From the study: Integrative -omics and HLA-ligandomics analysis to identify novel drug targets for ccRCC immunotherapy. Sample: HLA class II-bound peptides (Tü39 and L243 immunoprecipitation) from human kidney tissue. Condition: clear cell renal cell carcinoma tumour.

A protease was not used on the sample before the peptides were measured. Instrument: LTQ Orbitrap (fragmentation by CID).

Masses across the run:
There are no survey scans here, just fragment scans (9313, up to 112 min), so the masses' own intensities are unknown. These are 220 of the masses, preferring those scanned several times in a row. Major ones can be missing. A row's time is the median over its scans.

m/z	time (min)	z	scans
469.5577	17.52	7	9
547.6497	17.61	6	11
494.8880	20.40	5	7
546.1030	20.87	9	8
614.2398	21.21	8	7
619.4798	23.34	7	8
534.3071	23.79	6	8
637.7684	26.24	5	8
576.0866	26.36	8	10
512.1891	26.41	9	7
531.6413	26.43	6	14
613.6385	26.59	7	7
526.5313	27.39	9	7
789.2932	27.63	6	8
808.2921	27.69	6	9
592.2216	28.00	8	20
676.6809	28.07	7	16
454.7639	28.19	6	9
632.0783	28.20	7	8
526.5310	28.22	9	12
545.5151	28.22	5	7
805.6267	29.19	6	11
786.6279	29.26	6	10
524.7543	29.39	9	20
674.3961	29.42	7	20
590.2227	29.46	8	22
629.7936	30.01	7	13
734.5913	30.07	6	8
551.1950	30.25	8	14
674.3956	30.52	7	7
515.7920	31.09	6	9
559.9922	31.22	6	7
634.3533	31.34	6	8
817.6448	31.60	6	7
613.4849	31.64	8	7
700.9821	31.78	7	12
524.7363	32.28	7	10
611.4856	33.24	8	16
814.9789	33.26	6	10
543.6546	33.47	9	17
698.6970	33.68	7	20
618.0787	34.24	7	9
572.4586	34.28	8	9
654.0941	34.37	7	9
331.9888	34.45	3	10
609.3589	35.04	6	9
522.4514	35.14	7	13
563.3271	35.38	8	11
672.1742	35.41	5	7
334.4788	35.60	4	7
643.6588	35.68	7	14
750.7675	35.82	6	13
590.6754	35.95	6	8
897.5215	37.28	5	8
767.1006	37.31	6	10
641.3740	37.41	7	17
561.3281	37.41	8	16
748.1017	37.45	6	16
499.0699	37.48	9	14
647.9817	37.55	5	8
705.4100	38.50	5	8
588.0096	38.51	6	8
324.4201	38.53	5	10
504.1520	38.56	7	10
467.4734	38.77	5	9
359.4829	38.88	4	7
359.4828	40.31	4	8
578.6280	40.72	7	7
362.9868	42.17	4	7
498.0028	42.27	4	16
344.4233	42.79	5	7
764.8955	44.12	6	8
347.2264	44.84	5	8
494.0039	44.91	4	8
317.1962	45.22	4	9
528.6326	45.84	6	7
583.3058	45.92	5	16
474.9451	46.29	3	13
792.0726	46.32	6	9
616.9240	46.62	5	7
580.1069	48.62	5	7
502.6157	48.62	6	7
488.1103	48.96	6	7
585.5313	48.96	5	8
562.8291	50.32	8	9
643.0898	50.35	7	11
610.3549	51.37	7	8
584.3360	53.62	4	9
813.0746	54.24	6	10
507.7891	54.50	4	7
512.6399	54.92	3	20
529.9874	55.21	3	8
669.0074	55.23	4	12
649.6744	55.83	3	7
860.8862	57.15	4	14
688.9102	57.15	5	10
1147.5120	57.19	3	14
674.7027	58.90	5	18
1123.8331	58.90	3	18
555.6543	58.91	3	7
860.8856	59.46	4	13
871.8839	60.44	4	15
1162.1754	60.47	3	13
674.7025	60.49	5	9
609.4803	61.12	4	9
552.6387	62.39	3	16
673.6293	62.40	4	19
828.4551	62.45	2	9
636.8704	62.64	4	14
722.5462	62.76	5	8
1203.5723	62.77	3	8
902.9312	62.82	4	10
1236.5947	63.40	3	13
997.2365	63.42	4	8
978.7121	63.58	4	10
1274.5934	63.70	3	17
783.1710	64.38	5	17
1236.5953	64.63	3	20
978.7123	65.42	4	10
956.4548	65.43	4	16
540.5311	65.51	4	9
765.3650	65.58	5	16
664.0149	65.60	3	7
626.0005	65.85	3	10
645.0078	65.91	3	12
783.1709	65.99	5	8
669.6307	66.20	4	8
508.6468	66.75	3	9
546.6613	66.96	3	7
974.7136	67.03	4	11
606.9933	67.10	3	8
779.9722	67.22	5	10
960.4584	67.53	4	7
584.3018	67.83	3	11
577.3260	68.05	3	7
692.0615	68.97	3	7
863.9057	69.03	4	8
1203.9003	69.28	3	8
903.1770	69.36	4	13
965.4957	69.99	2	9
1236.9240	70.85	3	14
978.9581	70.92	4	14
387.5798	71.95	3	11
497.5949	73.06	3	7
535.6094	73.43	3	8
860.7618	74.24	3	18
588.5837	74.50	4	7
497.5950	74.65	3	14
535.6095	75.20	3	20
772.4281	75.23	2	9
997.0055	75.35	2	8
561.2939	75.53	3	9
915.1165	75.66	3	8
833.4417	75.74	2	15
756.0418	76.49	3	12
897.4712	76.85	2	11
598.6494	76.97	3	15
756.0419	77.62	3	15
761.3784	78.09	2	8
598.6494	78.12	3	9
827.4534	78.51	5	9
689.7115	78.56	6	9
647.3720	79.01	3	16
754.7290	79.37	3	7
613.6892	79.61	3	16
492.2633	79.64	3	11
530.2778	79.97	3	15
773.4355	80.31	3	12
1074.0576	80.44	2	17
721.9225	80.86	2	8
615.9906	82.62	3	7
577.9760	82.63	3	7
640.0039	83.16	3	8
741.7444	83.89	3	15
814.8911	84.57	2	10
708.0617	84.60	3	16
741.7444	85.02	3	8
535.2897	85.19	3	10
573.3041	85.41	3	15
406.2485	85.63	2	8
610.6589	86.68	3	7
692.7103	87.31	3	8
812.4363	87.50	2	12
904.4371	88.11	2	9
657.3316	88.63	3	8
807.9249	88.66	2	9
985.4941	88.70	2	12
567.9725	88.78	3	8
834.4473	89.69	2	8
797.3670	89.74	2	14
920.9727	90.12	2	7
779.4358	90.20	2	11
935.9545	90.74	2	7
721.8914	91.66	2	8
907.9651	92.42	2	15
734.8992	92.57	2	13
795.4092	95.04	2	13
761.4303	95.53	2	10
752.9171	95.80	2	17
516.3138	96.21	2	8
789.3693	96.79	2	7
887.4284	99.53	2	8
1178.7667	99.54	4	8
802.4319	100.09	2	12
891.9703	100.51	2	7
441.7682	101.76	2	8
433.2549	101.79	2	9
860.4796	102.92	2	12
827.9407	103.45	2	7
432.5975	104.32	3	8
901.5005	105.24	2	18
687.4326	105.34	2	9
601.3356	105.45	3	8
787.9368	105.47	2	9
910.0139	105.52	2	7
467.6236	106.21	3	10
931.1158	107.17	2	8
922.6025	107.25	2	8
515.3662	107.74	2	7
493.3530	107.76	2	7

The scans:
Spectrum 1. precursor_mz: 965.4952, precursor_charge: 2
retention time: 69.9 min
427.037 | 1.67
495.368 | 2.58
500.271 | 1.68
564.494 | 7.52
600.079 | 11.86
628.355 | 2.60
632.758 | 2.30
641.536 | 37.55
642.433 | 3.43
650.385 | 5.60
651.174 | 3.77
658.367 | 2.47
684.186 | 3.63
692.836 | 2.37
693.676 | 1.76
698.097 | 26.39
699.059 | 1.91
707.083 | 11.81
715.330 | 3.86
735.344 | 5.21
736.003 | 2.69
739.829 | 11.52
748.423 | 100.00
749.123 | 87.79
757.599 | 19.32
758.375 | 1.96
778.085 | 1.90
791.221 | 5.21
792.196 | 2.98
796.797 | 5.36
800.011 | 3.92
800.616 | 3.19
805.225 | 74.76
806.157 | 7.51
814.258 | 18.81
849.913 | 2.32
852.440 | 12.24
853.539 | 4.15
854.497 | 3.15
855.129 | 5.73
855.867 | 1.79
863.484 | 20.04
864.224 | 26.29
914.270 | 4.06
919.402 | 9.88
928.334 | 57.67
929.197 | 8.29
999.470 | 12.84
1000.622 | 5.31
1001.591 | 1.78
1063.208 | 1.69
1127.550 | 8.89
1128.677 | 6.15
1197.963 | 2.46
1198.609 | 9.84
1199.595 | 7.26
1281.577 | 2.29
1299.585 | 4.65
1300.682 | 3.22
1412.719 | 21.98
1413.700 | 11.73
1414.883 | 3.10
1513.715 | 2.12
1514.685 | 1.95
Candidate: [Gln->pyro-Glu]-QINRYGHFQATITIVEG
Certainty: 0.90
Runners-up: none found
Ion assignments: 500.271 y5-H2O; 715.330 b6; 852.440 b7; 863.484 b15^2+; 999.470 b8; 1127.550 b9; 1198.609 b10; 1199.595 b10 iso1; 1281.577 b11-H2O; 1299.585 b11; 1412.719 b12; 1413.700 b12 iso1; 1513.715 b13

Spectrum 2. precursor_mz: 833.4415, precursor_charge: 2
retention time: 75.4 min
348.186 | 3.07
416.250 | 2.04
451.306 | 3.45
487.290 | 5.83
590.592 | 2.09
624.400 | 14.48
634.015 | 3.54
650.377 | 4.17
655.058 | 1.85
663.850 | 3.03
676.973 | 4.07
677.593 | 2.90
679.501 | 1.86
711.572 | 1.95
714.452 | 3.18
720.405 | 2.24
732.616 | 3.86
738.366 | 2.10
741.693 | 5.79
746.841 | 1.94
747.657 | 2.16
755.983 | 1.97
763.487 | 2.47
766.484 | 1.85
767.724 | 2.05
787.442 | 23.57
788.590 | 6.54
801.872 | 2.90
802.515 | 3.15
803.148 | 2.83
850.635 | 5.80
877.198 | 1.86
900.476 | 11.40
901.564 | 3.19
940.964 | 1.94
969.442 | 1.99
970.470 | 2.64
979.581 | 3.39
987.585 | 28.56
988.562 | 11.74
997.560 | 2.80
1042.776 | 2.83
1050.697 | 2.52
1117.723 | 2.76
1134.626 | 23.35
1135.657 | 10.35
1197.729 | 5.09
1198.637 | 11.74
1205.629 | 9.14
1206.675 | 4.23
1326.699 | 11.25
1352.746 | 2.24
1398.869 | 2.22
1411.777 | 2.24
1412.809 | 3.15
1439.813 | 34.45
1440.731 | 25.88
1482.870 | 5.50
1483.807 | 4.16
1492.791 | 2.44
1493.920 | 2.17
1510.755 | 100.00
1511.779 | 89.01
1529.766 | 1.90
Candidate: LAEFAFSLYRQLAH
Certainty: 0.99
Runners-up: none found
Ion assignments: 663.850 b11^2+; 720.405 b12^2+; 787.442 y6; 900.476 y7; 987.585 y8; 1134.626 y9; 1198.637 b10; 1205.629 y10; 1326.699 b11; 1352.746 y11; 1411.777 a12; 1439.813 b12; 1492.791 b13-H2O; 1510.755 b13; 1511.779 b13 iso1

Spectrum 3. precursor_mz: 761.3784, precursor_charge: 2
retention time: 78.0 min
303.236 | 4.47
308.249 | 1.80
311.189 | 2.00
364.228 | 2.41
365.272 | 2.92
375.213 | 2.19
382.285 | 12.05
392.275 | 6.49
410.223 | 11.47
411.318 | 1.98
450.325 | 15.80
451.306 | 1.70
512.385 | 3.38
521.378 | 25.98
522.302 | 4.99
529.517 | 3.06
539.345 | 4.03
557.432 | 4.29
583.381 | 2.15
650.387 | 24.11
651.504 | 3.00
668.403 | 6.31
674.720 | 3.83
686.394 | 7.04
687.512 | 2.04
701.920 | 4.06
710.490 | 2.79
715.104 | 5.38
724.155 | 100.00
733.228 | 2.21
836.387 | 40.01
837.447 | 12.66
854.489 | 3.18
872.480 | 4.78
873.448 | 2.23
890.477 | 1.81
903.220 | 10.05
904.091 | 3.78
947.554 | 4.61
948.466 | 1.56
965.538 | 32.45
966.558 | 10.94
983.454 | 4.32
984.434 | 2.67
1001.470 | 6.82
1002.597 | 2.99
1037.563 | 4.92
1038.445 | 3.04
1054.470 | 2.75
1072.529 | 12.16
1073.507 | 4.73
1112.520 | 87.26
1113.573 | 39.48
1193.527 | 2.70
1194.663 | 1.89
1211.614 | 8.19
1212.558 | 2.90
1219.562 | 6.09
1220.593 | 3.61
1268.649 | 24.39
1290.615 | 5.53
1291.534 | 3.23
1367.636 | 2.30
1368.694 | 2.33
Candidate: GPVGVFEWEAFARG
Certainty: 0.99
Runners-up: none found
Ion assignments: 375.213 internal FAR; 836.387 y7; 983.454 b9-H2O; 1001.470 b9; 1054.470 b10-H2O; 1072.529 b10; 1112.520 y9; 1193.527 y10-H2O; 1211.614 y10; 1219.562 b11; 1268.649 y11; 1290.615 b12; 1367.636 y12

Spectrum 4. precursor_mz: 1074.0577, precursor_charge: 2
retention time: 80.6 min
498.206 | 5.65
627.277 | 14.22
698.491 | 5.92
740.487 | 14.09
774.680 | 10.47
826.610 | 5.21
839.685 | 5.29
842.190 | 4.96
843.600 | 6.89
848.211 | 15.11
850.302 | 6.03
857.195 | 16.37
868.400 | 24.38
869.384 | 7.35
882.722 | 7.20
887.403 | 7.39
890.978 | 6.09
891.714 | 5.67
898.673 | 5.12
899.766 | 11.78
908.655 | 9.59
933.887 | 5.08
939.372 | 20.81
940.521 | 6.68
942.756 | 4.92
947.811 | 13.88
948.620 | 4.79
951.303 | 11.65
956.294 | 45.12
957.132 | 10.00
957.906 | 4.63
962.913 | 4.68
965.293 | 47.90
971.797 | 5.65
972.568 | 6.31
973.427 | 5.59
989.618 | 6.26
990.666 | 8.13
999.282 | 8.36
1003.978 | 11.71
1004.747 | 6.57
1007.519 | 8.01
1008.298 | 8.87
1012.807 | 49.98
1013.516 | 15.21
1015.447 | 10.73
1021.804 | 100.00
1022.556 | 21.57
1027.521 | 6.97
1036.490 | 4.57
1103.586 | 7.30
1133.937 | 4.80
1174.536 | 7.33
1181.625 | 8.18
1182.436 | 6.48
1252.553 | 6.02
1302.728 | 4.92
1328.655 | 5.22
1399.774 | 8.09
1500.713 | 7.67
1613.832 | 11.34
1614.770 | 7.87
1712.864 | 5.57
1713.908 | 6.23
Candidate: FPPSSEELQANKATLVCLIS
Certainty: 0.90
Runners-up: none found
Ion assignments: 627.277 b6-H2O; 869.384 b8-H2O; 887.403 b8; 1015.447 b9; 1328.655 b12; 1500.713 b14; 1613.832 b15; 1614.770 y15-NH3; 1712.864 b16

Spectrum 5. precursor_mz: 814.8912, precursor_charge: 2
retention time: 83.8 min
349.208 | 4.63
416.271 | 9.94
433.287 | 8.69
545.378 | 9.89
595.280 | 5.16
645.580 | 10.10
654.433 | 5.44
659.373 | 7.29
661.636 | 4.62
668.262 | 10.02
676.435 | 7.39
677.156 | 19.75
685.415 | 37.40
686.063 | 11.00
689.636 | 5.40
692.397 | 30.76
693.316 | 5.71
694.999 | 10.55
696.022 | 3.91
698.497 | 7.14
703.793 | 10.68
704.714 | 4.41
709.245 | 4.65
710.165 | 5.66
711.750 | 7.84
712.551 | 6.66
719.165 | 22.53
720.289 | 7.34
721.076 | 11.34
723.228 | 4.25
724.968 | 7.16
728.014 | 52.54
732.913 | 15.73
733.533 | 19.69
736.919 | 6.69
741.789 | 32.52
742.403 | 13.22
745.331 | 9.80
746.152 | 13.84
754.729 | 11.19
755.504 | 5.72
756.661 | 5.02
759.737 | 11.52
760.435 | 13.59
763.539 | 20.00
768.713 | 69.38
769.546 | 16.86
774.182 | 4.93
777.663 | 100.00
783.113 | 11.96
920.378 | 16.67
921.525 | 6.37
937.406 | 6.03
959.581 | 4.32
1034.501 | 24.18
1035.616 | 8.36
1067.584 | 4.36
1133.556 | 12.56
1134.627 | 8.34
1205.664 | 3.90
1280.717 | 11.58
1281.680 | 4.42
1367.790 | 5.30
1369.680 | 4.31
Candidate: M[Oxidation]NSFVNDIFERIAG
Certainty: 0.90
Runners-up: none found
Ion assignments: 416.271 y4; 692.397 y6; 920.378 b8-NH3; 937.406 b8; 1034.501 y9; 1133.556 y10

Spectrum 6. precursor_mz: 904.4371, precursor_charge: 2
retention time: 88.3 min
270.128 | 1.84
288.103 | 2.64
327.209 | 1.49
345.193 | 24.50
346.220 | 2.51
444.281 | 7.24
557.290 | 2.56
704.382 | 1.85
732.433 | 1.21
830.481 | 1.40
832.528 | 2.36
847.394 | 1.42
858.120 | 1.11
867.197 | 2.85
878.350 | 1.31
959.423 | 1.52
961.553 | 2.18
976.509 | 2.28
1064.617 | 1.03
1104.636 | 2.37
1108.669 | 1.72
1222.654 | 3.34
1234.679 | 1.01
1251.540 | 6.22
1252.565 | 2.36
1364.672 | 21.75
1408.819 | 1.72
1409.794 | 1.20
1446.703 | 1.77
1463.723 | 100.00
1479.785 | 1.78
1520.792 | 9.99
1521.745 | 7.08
Candidate: NDVAWNFEKFLVGPDG
Certainty: 0.99
Runners-up: none found
Ion assignments: 557.290 y6; 704.382 y7; 847.394 b7; 959.423 b8-NH3; 961.553 y9; 1222.654 y11; 1251.540 b10; 1364.672 b11; 1446.703 b12-NH3; 1463.723 b12; 1479.785 y13; 1520.792 b13

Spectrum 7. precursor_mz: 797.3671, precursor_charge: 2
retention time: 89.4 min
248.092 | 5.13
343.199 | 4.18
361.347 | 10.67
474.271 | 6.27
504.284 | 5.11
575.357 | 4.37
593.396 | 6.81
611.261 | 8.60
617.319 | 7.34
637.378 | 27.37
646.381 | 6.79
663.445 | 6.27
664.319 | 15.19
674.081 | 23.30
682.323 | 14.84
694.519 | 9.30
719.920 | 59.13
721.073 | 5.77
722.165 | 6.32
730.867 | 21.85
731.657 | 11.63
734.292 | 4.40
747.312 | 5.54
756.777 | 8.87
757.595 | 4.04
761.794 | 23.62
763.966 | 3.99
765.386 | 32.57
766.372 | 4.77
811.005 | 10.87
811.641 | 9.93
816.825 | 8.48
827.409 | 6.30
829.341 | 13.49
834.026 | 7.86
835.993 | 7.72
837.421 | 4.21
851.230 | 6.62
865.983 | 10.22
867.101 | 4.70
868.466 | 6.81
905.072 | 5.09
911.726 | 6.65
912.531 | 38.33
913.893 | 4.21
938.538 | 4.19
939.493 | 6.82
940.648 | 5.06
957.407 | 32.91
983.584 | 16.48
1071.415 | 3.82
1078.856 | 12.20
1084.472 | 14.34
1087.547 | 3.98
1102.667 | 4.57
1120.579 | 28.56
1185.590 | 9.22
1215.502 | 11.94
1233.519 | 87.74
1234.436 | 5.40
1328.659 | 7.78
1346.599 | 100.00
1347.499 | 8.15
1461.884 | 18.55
Candidate: GGFM[Oxidation]TTAFQYIIDN
Certainty: 0.98
Runners-up: none found
Ion assignments: 248.092 y2; 474.271 y4; 611.261 b6; 765.386 y6; 829.341 b8; 957.407 b9; 1185.590 y10; 1215.502 b11-H2O; 1233.519 b11; 1328.659 b12-H2O; 1346.599 b12

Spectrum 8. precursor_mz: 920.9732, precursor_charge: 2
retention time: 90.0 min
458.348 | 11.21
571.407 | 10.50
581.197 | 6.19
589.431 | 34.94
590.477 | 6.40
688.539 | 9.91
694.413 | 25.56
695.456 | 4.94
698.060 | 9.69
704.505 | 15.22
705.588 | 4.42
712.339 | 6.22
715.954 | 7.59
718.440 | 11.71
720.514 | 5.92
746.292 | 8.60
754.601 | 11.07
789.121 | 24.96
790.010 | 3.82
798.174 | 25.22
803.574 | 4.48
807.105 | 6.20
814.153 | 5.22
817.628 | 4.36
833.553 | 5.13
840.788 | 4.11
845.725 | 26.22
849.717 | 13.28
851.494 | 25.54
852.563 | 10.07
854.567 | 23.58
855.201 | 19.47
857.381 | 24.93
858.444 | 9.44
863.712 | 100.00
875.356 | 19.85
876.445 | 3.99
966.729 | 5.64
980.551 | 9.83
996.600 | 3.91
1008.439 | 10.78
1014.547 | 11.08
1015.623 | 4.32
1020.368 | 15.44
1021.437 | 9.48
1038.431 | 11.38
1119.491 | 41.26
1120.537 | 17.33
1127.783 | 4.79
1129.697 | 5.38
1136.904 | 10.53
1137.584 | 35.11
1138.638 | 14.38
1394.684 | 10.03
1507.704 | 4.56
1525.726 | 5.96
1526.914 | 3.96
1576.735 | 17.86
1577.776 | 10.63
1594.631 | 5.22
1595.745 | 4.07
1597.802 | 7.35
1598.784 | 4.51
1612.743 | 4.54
Candidate: EPEDQLYYVKFLSLP
Certainty: 0.90
Runners-up: none found
Ion assignments: 581.197 b5-H2O; 712.339 b6; 857.381 b7-H2O; 875.356 b7; 1021.437 b8-NH3; 1038.431 b8; 1119.491 b9-H2O; 1394.684 b11-H2O; 1507.704 b12-H2O; 1525.726 b12; 1595.745 b13-NH3; 1597.802 y13-NH3; 1598.784 y13-NH3 iso1; 1612.743 b13

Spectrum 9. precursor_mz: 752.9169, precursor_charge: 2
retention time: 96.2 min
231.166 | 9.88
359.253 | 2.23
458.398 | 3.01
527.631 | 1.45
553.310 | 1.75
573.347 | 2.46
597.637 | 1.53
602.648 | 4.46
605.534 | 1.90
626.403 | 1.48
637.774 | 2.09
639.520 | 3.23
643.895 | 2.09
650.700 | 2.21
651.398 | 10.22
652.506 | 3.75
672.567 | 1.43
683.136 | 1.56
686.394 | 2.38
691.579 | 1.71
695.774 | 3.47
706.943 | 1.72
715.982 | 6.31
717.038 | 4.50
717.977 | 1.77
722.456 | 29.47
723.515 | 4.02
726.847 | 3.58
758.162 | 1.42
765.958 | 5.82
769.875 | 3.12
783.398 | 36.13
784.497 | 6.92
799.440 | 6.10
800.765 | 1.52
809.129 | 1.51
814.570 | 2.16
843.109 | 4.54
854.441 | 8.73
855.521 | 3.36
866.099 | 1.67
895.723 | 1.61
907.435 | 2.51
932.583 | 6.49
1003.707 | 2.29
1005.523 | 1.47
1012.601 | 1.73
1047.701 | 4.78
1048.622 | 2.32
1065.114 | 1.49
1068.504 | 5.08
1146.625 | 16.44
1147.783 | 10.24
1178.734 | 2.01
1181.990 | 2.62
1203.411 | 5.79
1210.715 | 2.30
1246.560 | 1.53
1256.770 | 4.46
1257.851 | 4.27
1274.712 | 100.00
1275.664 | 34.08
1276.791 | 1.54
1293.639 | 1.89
Candidate: LPIIDVAPLDVGAPD
Certainty: 0.90
Runners-up: none found
Ion assignments: 651.398 b6; 722.456 b7; 783.398 y8; 854.441 y9; 932.583 b9; 1068.504 y11; 1256.770 b13-H2O; 1274.712 b13

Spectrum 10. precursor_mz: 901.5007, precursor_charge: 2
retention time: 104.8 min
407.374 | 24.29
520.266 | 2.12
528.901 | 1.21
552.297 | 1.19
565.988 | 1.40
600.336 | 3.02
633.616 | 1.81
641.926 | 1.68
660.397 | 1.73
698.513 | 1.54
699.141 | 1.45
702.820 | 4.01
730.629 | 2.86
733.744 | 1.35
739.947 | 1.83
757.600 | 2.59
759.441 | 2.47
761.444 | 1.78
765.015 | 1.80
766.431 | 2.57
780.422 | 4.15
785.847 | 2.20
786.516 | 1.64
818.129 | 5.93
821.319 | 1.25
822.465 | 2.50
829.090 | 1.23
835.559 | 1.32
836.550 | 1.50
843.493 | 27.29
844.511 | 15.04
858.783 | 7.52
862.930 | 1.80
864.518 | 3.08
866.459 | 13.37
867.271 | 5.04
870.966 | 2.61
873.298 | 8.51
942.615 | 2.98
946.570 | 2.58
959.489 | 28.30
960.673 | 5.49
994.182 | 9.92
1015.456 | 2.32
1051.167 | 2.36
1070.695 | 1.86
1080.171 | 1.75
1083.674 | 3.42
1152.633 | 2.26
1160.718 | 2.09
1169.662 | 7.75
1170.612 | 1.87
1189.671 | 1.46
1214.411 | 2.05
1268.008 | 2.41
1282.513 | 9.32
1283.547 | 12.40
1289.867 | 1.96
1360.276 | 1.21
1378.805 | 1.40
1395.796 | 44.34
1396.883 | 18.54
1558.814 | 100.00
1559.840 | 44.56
Candidate: VVAPFM[Oxidation]ANIPLLLYPQ
Certainty: 0.80
Runners-up: none found
Ion assignments: 520.266 y4; 843.493 y7; 959.489 b9; 1152.633 b11-NH3; 1169.662 b11; 1378.805 b13-NH3; 1395.796 b13; 1558.814 b14; 1559.840 b14 iso1

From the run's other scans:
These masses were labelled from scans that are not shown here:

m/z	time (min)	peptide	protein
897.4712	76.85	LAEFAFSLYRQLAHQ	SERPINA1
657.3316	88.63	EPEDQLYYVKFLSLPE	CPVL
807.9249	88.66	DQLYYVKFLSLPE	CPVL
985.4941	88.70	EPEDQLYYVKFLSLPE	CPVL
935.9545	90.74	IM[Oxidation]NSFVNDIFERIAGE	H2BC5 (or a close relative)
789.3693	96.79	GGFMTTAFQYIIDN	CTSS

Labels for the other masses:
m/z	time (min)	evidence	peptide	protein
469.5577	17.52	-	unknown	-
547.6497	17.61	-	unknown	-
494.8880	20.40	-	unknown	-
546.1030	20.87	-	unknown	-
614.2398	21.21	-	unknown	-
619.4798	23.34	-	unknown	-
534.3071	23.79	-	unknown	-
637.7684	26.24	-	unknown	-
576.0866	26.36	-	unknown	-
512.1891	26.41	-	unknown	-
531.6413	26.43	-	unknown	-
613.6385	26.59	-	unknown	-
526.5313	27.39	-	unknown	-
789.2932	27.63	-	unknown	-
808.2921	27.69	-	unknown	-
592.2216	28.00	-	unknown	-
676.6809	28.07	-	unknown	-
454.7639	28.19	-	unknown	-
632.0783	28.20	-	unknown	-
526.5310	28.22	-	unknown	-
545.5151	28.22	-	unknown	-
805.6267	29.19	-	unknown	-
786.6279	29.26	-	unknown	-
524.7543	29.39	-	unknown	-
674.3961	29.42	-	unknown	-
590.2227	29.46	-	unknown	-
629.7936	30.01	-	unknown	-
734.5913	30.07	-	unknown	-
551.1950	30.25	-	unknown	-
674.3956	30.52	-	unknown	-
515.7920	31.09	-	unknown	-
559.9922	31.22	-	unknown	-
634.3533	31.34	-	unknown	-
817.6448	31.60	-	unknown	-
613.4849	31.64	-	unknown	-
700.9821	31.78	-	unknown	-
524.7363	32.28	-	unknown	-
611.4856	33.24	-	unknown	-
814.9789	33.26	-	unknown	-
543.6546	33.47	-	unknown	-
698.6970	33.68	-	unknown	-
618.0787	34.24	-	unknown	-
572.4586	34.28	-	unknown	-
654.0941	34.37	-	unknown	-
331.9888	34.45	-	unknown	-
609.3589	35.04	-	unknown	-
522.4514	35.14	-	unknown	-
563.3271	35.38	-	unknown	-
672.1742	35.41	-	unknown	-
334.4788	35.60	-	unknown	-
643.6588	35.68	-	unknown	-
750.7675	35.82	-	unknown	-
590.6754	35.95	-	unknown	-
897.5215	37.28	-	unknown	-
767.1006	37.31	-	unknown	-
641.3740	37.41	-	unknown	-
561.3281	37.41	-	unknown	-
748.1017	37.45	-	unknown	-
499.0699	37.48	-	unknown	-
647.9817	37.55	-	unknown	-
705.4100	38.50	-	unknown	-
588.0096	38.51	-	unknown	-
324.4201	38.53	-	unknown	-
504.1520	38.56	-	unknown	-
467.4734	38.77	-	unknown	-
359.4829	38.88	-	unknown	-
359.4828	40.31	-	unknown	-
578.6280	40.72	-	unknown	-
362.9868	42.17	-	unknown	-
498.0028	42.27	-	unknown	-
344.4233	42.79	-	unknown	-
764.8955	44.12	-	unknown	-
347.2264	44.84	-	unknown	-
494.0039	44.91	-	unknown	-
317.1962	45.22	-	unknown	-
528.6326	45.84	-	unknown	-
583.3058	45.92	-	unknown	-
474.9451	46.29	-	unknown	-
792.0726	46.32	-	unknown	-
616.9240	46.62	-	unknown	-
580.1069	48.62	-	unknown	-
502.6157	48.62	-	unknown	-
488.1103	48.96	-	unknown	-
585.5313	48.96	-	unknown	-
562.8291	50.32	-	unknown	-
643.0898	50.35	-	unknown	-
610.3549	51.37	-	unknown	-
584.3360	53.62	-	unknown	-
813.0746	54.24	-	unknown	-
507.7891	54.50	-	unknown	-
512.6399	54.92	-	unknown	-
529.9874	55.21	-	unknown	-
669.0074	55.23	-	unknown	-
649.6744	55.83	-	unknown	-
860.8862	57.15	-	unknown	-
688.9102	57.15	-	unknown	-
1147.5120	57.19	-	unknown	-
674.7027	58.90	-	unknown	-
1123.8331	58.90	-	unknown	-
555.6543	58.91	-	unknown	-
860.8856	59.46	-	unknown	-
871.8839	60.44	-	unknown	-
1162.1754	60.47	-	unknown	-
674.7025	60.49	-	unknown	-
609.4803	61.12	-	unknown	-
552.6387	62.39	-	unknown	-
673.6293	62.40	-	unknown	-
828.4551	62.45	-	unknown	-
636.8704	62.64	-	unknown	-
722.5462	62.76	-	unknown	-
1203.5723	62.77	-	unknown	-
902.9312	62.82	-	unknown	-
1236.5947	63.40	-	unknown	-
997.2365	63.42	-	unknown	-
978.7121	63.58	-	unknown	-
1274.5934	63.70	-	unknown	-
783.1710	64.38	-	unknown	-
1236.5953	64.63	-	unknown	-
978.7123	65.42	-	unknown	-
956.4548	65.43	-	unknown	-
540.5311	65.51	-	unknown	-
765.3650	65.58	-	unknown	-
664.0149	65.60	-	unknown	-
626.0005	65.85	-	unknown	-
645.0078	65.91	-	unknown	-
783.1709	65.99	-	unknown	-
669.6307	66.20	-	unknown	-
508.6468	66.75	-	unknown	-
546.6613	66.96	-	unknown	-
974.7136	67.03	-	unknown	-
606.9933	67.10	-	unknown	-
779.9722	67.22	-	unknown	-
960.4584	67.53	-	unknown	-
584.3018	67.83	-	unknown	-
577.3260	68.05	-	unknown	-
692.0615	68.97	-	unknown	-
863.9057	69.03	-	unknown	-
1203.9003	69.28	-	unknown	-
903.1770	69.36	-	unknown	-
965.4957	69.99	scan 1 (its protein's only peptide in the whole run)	[Gln->pyro-Glu]-QINRYGHFQATITIVEG	GPNMB (rests on one peptide)
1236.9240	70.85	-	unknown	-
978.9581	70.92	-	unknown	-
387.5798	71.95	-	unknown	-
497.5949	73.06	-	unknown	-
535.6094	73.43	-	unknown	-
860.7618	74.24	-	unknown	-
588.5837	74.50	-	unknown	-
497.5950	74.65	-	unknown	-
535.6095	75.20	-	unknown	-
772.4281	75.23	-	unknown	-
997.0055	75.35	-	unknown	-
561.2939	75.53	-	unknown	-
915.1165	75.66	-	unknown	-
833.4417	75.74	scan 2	LAEFAFSLYRQLAH	SERPINA1
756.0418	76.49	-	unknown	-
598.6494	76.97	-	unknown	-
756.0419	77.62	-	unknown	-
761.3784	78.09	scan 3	GPVGVFEWEAFARG	PGK1
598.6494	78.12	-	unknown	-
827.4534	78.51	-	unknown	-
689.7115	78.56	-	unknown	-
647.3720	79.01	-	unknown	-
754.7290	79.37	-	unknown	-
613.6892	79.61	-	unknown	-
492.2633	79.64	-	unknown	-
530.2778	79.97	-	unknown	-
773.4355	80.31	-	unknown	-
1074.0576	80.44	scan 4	FPPSSEELQANKATLVCLIS	Immunoglobulin lambda-1 light chain (P0DOX8) (or a close relative)
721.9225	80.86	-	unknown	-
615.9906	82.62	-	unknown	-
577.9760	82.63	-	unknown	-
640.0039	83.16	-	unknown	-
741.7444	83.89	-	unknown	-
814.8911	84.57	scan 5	M[Oxidation]NSFVNDIFERIAG	H2BC5 (or a close relative)
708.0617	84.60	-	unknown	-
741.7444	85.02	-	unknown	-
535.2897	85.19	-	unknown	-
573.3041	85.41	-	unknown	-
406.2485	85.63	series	likely a PEG-type polymer or detergent, in a series 44.026 Da apart in neutral mass	-
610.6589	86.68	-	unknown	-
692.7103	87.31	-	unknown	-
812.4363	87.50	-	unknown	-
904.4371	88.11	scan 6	NDVAWNFEKFLVGPDG	GPX1
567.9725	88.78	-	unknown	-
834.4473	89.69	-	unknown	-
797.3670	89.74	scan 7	GGFM[Oxidation]TTAFQYIIDN	CTSS
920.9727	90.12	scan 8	EPEDQLYYVKFLSLP	CPVL
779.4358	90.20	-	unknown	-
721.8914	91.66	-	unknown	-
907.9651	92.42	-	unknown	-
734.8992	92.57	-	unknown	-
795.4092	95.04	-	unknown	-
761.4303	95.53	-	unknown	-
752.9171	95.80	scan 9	LPIIDVAPLDVGAPD	COL1A1
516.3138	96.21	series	likely a PEG-type polymer or detergent, in a series 44.026 Da apart in neutral mass	-
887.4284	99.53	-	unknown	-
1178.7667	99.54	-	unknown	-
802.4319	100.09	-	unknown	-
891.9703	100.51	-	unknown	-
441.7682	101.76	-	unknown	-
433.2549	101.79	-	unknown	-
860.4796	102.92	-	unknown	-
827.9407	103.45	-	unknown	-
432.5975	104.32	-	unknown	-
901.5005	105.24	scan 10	VVAPFM[Oxidation]ANIPLLLYPQ (uncertain)	PSAP, if the peptide is right
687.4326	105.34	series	likely a PEG-type polymer or detergent, in a series 44.026 Da apart in neutral mass	-
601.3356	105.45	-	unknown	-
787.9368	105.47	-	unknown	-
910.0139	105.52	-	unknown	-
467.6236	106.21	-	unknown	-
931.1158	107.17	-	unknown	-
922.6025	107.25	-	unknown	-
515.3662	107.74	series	likely a PEG-type polymer or detergent, in a series 44.026 Da apart in neutral mass	-
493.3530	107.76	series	likely a PEG-type polymer or detergent, in a series 44.026 Da apart in neutral mass	-

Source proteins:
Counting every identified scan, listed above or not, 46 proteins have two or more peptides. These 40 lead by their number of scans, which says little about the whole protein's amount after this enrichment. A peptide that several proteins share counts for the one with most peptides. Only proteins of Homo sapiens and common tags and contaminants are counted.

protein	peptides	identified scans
HLA class II histocompatibility antigen gamma chain (CD74, P04233)	7	39
Alpha-1-antitrypsin (SERPINA1, P01009)	4	27
Cathepsin S (CTSS, P25774)	6	26
Agrin (AGRN, O00468)	9	25
Gamma-interferon-inducible lysosomal thiol reductase (IFI30, P13284)	11	24
Histone H2B type 1-D (H2BC5, P58876) (or a close relative)	6	21
Haptoglobin (HP, P00738) (or a close relative)	7	16
Probable serine carboxypeptidase CPVL (CPVL, Q9H3G5)	5	16
Phosphoglycerate kinase 1 (PGK1, P00558)	4	14
Prosaposin (PSAP, P07602)	6	9
Integral membrane protein 2B (ITM2B, Q9Y287)	3	8
Lipopolysaccharide-binding protein (LBP, P18428)	3	8
Complement C3 (C3, P01024)	6	7
Serum amyloid P-component (APCS, P02743)	4	7
Collagen alpha-1(I) chain (COL1A1, P02452)	3	7
Apolipoprotein B-100 (APOB, P04114)	2	7
Calpain small subunit 1 (CAPNS1, P04632)	2	7
Cathepsin D (CTSD, P07339)	4	6
Apolipoprotein A-II (APOA2, P02652)	2	6
HLA class II histocompatibility antigen, DR alpha chain (HLA-DRA, P01903)	4	5
Myosin light polypeptide 6 (MYL6, P60660)	3	5
26S proteasome non-ATPase regulatory subunit 2 (PSMD2, Q13200)	3	5
Adenosine deaminase 2 (ADA2, Q9NZK5)	3	5
Pro-cathepsin H (CTSH, P09668)	3	5
Glutathione peroxidase 1 (GPX1, P07203)	2	5
Procollagen C-endopeptidase enhancer 1 (PCOLCE, Q15113)	2	5
Macrophage colony-stimulating factor 1 receptor (CSF1R, P07333)	2	5
Complement factor B (CFB, P00751)	3	4
Interferon-induced transmembrane protein 2 (IFITM2, Q01629) (or a close relative)	2	4
Immunoglobulin lambda-1 light chain (P0DOX8) (or a close relative)	2	4
Gelsolin (GSN, P06396)	2	3
Immunoglobulin kappa constant (IGKC, P01834) (or a close relative)	2	3
Glyceraldehyde-3-phosphate dehydrogenase (GAPDH, P04406)	2	3
Calcium and integrin-binding protein 1 (CIB1, Q99828)	2	3
SLAM family member 7 (SLAMF7, Q9NQ25)	2	3
Ceruloplasmin (CP, P00450)	2	3
Transforming growth factor-beta-induced protein ig-h3 (TGFBI, Q15582)	2	2
Membrane-spanning 4-domains subfamily A member 6A (MS4A6A, Q9H2W1)	2	2
Plastin-2 (LCP1, P13796)	2	2
Thrombospondin-1 (THBS1, P07996)	2	2